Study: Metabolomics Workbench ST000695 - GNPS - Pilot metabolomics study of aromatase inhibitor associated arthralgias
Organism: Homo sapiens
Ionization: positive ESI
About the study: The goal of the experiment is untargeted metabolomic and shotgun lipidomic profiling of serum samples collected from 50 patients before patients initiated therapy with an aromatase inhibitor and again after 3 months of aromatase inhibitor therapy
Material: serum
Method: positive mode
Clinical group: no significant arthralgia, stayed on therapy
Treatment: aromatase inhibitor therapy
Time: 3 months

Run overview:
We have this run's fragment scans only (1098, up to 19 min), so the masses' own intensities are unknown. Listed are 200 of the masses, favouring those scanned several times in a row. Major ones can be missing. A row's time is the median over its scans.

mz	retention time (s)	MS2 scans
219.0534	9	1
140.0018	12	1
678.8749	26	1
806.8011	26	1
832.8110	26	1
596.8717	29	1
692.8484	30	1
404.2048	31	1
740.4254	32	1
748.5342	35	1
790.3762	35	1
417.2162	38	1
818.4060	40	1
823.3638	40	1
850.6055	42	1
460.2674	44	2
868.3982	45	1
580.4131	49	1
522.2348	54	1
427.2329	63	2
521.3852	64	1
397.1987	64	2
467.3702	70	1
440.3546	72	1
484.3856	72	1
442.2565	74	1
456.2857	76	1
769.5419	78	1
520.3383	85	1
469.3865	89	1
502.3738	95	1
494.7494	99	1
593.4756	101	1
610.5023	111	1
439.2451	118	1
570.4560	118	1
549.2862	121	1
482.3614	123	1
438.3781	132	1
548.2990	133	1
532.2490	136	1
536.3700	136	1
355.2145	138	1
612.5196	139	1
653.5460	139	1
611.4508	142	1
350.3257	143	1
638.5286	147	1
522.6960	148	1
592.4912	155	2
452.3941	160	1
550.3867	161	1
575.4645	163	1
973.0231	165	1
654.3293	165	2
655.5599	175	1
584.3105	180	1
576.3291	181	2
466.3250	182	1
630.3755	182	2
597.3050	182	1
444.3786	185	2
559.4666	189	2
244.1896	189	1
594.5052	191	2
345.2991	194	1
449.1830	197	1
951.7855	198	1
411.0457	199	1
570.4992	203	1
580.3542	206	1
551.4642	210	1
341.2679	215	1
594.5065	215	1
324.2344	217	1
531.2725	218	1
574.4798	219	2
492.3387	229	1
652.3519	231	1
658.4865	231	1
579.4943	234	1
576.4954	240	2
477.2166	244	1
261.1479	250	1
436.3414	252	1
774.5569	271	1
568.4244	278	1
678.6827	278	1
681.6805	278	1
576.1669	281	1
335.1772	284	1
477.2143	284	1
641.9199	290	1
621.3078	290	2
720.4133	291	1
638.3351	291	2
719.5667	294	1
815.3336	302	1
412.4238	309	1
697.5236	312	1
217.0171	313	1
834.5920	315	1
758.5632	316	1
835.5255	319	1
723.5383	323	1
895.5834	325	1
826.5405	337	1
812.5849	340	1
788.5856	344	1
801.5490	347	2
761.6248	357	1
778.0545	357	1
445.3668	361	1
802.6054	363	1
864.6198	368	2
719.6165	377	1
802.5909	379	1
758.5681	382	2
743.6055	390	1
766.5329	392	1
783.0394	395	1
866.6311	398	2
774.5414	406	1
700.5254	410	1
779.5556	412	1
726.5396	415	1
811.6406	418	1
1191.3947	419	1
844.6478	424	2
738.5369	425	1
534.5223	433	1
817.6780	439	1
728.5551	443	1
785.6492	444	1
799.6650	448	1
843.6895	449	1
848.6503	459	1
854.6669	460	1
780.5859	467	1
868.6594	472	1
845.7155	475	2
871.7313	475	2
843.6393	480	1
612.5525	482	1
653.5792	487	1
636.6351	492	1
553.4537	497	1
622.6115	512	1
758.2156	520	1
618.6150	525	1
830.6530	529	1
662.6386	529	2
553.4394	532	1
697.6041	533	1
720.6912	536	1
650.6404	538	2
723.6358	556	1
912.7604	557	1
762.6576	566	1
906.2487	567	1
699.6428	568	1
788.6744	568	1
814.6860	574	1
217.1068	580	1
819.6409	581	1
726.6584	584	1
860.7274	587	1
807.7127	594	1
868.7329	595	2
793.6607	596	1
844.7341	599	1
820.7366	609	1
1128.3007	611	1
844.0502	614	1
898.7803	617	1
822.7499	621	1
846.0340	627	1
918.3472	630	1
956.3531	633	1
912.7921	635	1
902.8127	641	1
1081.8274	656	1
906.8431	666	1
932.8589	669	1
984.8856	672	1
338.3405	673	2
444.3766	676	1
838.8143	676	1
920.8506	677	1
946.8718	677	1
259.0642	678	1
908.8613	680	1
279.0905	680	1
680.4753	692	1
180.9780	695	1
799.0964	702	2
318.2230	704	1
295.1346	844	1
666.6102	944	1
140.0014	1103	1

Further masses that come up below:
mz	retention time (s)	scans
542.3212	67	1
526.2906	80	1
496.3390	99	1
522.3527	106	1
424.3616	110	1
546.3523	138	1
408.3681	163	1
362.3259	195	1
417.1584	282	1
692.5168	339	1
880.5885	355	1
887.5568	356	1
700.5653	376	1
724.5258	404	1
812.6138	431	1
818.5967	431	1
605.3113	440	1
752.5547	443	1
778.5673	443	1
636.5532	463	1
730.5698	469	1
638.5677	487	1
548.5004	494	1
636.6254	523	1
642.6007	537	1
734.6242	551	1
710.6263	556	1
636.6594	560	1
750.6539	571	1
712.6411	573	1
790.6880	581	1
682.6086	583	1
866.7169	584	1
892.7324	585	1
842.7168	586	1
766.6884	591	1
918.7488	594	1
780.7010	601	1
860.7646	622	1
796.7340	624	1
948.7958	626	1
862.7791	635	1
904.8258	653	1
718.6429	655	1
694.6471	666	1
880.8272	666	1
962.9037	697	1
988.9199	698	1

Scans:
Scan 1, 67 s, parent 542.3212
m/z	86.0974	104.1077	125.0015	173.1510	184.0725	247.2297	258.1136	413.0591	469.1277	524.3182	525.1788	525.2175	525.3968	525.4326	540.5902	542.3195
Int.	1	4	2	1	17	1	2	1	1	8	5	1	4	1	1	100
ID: [M+H]+ of LPC 20:5, C28H48NO7P (rule-based lipid annotation).

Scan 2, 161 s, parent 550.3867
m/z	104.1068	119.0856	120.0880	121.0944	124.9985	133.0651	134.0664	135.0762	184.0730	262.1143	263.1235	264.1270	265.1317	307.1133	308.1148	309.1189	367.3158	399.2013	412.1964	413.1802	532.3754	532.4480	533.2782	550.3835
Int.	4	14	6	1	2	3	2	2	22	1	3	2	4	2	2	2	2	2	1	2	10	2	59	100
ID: Fragments are those of a lysophosphatidylcholine. Mass fits LPC 20:1, C28H56NO7P, as [M+H]+. Double-bond position and branching are not determined.

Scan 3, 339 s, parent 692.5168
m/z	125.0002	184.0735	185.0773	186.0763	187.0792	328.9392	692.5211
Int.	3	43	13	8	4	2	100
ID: Lipid: PC 29:0 (C37H74NO8P, [M+H]+).

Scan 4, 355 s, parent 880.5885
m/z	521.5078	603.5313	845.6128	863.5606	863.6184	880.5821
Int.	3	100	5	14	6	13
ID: phosphatidylinositol; PI 36:2; C45H83O13P; [M+NH4]+.

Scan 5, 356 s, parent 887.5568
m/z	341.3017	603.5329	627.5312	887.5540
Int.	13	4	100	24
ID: A weak lead: PI 38:4, C47H83O13P, [M+H]+.

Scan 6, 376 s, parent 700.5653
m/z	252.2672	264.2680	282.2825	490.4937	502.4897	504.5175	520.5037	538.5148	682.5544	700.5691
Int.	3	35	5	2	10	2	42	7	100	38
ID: The fragments point to hexosylceramide: HexCer 18:1;O2/16:0, C40H77NO8, [M+H]+. Double-bond positions are not determined.

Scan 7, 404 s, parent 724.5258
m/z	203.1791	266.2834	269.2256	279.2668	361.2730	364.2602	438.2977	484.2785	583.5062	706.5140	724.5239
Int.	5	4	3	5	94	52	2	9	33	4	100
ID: A weak lead: PE O-36:5, C41H74NO7P, [M+H]+.

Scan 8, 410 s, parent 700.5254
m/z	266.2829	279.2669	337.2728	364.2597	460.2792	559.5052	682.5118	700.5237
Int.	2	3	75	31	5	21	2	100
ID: A weak lead: PE O-34:3, C39H74NO7P, [M+H]+.

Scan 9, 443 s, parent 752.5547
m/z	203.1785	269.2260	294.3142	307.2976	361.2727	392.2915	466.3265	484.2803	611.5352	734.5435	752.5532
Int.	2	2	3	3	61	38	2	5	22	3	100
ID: Level 3: C43H78NO7P | [M+H]+ | PE O-38:5 or isomer. Only the total of carbons and double bonds is known. (ether phosphatidylethanolamine)

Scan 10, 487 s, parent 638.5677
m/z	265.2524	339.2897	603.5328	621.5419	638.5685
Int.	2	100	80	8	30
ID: Fragments are those of a diacylglycerol. Mass fits DG 18:1_18:1, C39H72O5, as [M+NH4]+. Chain lengths come from the fragments; sn-positions and double-bond positions are open.

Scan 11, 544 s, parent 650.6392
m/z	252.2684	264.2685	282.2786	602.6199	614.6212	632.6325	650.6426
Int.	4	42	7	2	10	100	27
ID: Cer 18:1;O2/24:0, C42H83NO3, [M+H]+; ceramide by its class-specific fragments. Double-bond positions are not determined.

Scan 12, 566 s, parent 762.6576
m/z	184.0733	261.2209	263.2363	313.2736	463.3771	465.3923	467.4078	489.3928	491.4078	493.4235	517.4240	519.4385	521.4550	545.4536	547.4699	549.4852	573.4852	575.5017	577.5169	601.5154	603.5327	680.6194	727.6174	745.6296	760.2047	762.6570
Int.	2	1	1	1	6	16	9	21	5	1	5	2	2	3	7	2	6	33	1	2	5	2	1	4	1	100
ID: [M+NH4]+ of TG 44:3, C47H84O6 (rule-based lipid annotation). Only the total of carbons and double bonds is known.

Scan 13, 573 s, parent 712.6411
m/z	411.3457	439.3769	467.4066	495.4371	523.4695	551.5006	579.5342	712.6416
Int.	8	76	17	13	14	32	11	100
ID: Level 3: TG 40:0 | C43H82O6 | [M+NH4]+. Only the total of carbons and double bonds is known.

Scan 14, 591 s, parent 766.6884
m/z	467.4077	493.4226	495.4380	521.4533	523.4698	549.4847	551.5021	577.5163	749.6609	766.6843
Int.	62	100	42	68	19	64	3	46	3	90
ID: Level 3: TG 44:1 | C47H88O6 | [M+NH4]+.

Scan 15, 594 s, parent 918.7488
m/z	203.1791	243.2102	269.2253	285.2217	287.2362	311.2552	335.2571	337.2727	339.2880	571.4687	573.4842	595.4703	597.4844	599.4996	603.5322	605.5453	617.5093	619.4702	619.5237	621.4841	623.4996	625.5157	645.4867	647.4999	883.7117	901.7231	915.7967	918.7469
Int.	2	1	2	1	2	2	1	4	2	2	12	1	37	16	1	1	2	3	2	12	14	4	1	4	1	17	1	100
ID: [M+NH4]+ of TG 56:9, C59H96O6 (rule-based lipid annotation). Sum composition; the individual chains are not resolved.

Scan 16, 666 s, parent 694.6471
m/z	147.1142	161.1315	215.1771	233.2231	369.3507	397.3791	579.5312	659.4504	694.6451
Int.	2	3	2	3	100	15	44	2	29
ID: Level 3: CE 20:2 | C47H80O2 | [M+NH4]+.

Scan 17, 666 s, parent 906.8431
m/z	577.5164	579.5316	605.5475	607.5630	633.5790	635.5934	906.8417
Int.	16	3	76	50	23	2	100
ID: Lipid: TG 54:1 (C57H108O6, [M+NH4]+).

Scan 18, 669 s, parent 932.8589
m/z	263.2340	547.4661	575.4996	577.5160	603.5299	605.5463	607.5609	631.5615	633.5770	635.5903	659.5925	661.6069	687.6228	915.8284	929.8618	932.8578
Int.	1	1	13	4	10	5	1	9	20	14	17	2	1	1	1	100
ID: Lipid: TG 56:2 (C59H110O6, [M+NH4]+). Sum composition; the individual chains are not resolved.

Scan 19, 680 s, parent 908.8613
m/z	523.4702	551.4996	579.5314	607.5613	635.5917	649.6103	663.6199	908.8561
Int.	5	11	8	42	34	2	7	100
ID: Lipid: TG 54:0 (C57H110O6, [M+NH4]+). Only the total of carbons and double bonds is known.

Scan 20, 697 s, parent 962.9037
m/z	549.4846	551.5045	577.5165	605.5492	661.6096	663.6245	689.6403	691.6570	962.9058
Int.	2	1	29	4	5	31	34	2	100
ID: triacylglycerol; TG 58:1; C61H116O6; [M+NH4]+. Sum composition; the individual chains are not resolved.

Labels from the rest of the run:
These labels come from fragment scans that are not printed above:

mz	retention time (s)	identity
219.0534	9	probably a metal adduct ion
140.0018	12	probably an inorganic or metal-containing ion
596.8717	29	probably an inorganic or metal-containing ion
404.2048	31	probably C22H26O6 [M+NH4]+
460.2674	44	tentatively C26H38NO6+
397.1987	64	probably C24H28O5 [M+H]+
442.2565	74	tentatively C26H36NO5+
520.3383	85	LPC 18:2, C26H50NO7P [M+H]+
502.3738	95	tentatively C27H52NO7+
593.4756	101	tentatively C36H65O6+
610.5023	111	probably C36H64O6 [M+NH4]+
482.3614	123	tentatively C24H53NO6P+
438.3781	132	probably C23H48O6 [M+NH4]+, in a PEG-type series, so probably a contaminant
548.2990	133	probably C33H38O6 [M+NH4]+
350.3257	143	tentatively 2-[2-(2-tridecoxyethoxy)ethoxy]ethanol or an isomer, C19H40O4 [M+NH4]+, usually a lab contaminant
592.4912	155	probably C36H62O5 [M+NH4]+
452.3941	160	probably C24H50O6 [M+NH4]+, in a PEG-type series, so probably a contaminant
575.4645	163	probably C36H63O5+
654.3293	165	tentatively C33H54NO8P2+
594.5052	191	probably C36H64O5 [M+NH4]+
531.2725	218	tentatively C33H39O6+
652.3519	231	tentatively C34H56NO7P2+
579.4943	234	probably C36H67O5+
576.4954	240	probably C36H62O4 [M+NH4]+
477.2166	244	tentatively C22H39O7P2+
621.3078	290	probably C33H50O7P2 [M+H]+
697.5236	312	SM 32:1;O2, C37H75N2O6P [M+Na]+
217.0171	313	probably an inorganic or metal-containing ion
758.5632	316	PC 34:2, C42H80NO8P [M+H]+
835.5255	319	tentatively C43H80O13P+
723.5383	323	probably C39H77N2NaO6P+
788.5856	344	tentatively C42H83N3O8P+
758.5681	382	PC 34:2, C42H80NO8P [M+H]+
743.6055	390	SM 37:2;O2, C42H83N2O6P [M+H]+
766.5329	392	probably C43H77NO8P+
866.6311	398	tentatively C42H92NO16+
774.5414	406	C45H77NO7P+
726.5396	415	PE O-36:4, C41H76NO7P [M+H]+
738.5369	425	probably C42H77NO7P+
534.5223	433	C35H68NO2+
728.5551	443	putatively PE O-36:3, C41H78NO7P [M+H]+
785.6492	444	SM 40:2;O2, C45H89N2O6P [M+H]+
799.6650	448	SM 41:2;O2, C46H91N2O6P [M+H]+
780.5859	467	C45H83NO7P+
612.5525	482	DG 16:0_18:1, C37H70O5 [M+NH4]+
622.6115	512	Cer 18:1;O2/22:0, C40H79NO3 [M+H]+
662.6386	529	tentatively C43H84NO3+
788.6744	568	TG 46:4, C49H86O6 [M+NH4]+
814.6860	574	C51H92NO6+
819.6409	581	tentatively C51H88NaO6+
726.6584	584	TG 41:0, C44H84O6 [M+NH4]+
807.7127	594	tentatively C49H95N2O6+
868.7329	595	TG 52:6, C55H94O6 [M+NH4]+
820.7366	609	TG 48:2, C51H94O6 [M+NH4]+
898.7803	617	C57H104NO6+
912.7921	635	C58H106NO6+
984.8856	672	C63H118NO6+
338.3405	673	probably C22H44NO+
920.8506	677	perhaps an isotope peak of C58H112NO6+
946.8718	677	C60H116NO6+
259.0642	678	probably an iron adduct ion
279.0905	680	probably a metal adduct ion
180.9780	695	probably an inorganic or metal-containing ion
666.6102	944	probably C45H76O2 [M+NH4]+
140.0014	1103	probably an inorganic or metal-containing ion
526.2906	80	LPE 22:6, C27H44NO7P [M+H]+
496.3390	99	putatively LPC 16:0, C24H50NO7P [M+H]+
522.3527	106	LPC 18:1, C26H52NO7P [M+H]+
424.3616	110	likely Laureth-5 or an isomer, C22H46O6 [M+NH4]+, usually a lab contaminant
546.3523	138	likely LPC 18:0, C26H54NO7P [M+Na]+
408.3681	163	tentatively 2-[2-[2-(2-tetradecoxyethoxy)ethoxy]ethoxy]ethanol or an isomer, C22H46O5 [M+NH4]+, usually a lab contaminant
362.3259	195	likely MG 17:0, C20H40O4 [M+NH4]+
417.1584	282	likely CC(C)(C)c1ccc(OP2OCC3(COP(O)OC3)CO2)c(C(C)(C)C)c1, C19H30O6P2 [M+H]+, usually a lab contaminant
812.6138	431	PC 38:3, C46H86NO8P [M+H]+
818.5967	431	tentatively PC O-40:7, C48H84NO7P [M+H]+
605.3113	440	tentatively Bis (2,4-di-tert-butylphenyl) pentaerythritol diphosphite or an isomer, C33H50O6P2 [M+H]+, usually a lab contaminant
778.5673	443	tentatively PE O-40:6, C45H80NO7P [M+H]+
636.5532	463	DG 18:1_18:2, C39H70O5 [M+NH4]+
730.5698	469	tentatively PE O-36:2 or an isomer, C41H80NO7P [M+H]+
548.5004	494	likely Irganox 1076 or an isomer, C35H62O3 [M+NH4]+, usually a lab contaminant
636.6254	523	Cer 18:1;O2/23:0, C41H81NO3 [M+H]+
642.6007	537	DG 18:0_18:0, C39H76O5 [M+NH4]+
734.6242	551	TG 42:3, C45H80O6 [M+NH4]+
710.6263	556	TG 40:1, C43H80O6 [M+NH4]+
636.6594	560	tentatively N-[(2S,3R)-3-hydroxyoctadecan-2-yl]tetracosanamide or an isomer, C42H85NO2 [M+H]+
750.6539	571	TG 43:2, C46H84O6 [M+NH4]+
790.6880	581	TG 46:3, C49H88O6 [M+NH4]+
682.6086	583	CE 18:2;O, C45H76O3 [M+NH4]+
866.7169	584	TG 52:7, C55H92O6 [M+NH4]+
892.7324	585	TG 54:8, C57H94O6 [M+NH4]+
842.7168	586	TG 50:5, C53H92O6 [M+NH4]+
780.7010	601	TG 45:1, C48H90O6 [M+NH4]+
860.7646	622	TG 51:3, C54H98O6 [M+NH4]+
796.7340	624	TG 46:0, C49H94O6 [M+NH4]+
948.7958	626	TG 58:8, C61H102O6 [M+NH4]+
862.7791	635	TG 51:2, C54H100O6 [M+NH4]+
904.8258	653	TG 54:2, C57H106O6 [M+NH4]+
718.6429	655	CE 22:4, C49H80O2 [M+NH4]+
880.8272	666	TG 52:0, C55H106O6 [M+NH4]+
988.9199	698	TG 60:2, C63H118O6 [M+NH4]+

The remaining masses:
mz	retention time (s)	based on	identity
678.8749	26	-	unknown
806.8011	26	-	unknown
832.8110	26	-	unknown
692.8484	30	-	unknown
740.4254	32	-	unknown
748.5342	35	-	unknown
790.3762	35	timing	probably [2M+NH4]+ of the molecule that gives 404.2048 (C22H26O6)
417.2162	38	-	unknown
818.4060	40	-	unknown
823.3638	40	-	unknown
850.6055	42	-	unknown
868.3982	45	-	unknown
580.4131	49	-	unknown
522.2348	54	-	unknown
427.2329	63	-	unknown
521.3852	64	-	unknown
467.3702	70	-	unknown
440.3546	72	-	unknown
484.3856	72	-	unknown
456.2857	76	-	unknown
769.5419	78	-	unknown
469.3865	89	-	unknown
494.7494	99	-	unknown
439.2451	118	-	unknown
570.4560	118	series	likely a PEG-type polymer or detergent, one of a series with steps of C2H4O
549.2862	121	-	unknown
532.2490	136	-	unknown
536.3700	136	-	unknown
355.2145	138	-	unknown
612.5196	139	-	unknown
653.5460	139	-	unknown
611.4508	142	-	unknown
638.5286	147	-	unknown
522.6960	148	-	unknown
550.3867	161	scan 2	LPC 20:1, C28H56NO7P [M+H]+
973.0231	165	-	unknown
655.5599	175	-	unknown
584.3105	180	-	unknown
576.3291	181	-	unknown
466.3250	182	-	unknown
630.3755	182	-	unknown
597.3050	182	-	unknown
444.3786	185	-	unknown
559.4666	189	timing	probably [M+H-H2O]+ of the molecule that gives 594.5052 (C36H64O5)
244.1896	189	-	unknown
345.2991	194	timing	probably [M+H]+ of the molecule that gives 362.3259 (likely MG 17:0)
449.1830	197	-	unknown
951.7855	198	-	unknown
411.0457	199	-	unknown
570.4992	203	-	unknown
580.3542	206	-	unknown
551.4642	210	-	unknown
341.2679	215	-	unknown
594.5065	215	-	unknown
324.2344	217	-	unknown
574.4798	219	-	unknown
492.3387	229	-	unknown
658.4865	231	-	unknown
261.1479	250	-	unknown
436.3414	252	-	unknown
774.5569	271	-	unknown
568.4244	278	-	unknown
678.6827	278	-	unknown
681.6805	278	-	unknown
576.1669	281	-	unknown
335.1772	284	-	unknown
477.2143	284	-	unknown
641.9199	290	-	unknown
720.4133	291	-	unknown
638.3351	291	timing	probably [M+NH4]+ of the molecule that gives 621.3078 (C33H50O7P2)
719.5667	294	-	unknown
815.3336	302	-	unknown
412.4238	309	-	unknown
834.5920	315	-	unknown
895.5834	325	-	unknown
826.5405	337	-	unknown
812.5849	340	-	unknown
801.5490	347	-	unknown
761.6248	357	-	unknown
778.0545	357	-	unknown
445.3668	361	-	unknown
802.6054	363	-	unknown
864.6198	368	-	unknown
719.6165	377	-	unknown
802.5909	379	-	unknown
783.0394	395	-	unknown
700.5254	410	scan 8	tentatively PE O-34:3, C39H74NO7P [M+H]+
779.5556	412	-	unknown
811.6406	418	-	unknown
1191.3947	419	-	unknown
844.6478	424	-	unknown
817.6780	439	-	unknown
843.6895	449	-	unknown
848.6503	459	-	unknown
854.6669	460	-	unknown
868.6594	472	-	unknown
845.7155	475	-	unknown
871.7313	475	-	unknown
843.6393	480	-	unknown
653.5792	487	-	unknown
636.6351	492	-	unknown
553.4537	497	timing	probably [M+Na]+ of the molecule that gives 548.5004 (likely Irganox 1076 or an isomer), usually a lab contaminant
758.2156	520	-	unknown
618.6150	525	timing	probably [M+H-H2O]+ of the molecule that gives 636.6254 (Cer 18:1;O2/23:0)
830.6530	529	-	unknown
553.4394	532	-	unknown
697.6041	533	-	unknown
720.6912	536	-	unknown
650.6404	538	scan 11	Cer 18:1;O2/24:0, C42H83NO3 [M+H]+
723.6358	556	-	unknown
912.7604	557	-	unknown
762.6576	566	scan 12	TG 44:3, C47H84O6 [M+NH4]+
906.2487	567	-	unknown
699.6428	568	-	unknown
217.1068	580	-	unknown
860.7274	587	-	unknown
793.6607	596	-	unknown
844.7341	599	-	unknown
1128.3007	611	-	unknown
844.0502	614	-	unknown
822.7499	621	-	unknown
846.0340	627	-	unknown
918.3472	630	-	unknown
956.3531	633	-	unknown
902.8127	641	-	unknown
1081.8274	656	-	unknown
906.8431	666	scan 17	TG 54:1, C57H108O6 [M+NH4]+
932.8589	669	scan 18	TG 56:2, C59H110O6 [M+NH4]+
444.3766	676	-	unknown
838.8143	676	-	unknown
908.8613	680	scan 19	TG 54:0, C57H110O6 [M+NH4]+
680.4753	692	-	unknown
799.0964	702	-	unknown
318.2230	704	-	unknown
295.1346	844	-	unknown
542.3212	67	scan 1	LPC 20:5, C28H48NO7P [M+H]+
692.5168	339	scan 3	PC 29:0, C37H74NO8P [M+H]+
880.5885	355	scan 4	PI 36:2, C45H83O13P [M+NH4]+
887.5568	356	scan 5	tentatively PI 38:4, C47H83O13P [M+H]+
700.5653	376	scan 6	HexCer 18:1;O2/16:0, C40H77NO8 [M+H]+
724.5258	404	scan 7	tentatively PE O-36:5, C41H74NO7P [M+H]+
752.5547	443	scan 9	tentatively PE O-38:5 or an isomer, C43H78NO7P [M+H]+
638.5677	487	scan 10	DG 18:1_18:1, C39H72O5 [M+NH4]+
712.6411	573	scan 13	TG 40:0, C43H82O6 [M+NH4]+
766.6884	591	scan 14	TG 44:1, C47H88O6 [M+NH4]+
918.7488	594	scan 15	TG 56:9, C59H96O6 [M+NH4]+
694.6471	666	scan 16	CE 20:2, C47H80O2 [M+NH4]+
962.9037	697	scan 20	TG 58:1, C61H116O6 [M+NH4]+

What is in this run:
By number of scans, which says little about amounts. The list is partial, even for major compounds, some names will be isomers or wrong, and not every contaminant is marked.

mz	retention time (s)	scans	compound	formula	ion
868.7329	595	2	TG 52:6	C55H94O6	[M+NH4]+
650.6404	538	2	Cer 18:1;O2/24:0	C42H83NO3	[M+H]+
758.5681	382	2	PC 34:2	C42H80NO8P	[M+H]+
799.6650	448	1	SM 41:2;O2	C46H91N2O6P	[M+H]+
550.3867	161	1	LPC 20:1	C28H56NO7P	[M+H]+
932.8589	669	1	TG 56:2	C59H110O6	[M+NH4]+
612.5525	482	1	DG 16:0_18:1	C37H70O5	[M+NH4]+
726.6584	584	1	TG 41:0	C44H84O6	[M+NH4]+
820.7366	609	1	TG 48:2	C51H94O6	[M+NH4]+
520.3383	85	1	LPC 18:2	C26H50NO7P	[M+H]+
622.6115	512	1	Cer 18:1;O2/22:0	C40H79NO3	[M+H]+
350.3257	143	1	tentatively 2-[2-(2-tridecoxyethoxy)ethoxy]ethanol or an isomer, usually a lab contaminant	C19H40O4	[M+NH4]+
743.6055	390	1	SM 37:2;O2	C42H83N2O6P	[M+H]+
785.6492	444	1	SM 40:2;O2	C45H89N2O6P	[M+H]+
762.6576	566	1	TG 44:3	C47H84O6	[M+NH4]+
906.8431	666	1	TG 54:1	C57H108O6	[M+NH4]+
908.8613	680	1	TG 54:0	C57H110O6	[M+NH4]+
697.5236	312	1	SM 32:1;O2	C37H75N2O6P	[M+Na]+
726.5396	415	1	PE O-36:4	C41H76NO7P	[M+H]+
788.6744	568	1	TG 46:4	C49H86O6	[M+NH4]+
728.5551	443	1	putatively PE O-36:3	C41H78NO7P	[M+H]+
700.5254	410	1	tentatively PE O-34:3	C39H74NO7P	[M+H]+
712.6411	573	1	TG 40:0	C43H82O6	[M+NH4]+
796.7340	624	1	TG 46:0	C49H94O6	[M+NH4]+
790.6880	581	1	TG 46:3	C49H88O6	[M+NH4]+
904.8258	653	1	TG 54:2	C57H106O6	[M+NH4]+
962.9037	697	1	TG 58:1	C61H116O6	[M+NH4]+
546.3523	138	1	likely LPC 18:0	C26H54NO7P	[M+Na]+
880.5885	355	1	PI 36:2	C45H83O13P	[M+NH4]+
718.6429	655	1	CE 22:4	C49H80O2	[M+NH4]+
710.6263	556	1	TG 40:1	C43H80O6	[M+NH4]+
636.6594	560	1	tentatively N-[(2S,3R)-3-hydroxyoctadecan-2-yl]tetracosanamide or an isomer	C42H85NO2	[M+H]+
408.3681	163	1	tentatively 2-[2-[2-(2-tetradecoxyethoxy)ethoxy]ethoxy]ethanol or an isomer, usually a lab contaminant	C22H46O5	[M+NH4]+
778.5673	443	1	tentatively PE O-40:6	C45H80NO7P	[M+H]+
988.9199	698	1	TG 60:2	C63H118O6	[M+NH4]+
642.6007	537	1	DG 18:0_18:0	C39H76O5	[M+NH4]+
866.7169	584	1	TG 52:7	C55H92O6	[M+NH4]+
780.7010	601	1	TG 45:1	C48H90O6	[M+NH4]+
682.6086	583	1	CE 18:2;O	C45H76O3	[M+NH4]+
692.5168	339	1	PC 29:0	C37H74NO8P	[M+H]+
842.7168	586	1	TG 50:5	C53H92O6	[M+NH4]+
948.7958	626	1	TG 58:8	C61H102O6	[M+NH4]+
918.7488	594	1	TG 56:9	C59H96O6	[M+NH4]+
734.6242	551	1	TG 42:3	C45H80O6	[M+NH4]+
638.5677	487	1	DG 18:1_18:1	C39H72O5	[M+NH4]+
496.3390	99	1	putatively LPC 16:0	C24H50NO7P	[M+H]+
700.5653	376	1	HexCer 18:1;O2/16:0	C40H77NO8	[M+H]+
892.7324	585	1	TG 54:8	C57H94O6	[M+NH4]+
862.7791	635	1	TG 51:2	C54H100O6	[M+NH4]+
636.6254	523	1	Cer 18:1;O2/23:0	C41H81NO3	[M+H]+
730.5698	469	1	tentatively PE O-36:2 or an isomer	C41H80NO7P	[M+H]+
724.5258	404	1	tentatively PE O-36:5	C41H74NO7P	[M+H]+
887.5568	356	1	tentatively PI 38:4	C47H83O13P	[M+H]+
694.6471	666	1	CE 20:2	C47H80O2	[M+NH4]+
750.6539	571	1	TG 43:2	C46H84O6	[M+NH4]+
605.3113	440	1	tentatively Bis (2,4-di-tert-butylphenyl) pentaerythritol diphosphite or an isomer, usually a lab contaminant	C33H50O6P2	[M+H]+
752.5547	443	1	tentatively PE O-38:5 or an isomer	C43H78NO7P	[M+H]+
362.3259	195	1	likely MG 17:0	C20H40O4	[M+NH4]+
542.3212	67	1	LPC 20:5	C28H48NO7P	[M+H]+
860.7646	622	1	TG 51:3	C54H98O6	[M+NH4]+
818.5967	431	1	tentatively PC O-40:7	C48H84NO7P	[M+H]+
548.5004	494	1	likely Irganox 1076 or an isomer, usually a lab contaminant	C35H62O3	[M+NH4]+
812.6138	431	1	PC 38:3	C46H86NO8P	[M+H]+
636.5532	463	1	DG 18:1_18:2	C39H70O5	[M+NH4]+
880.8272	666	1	TG 52:0	C55H106O6	[M+NH4]+
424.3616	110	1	likely Laureth-5 or an isomer, usually a lab contaminant	C22H46O6	[M+NH4]+
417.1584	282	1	likely CC(C)(C)c1ccc(OP2OCC3(COP(O)OC3)CO2)c(C(C)(C)C)c1, usually a lab contaminant	C19H30O6P2	[M+H]+
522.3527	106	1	LPC 18:1	C26H52NO7P	[M+H]+
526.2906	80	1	LPE 22:6	C27H44NO7P	[M+H]+
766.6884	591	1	TG 44:1	C47H88O6	[M+NH4]+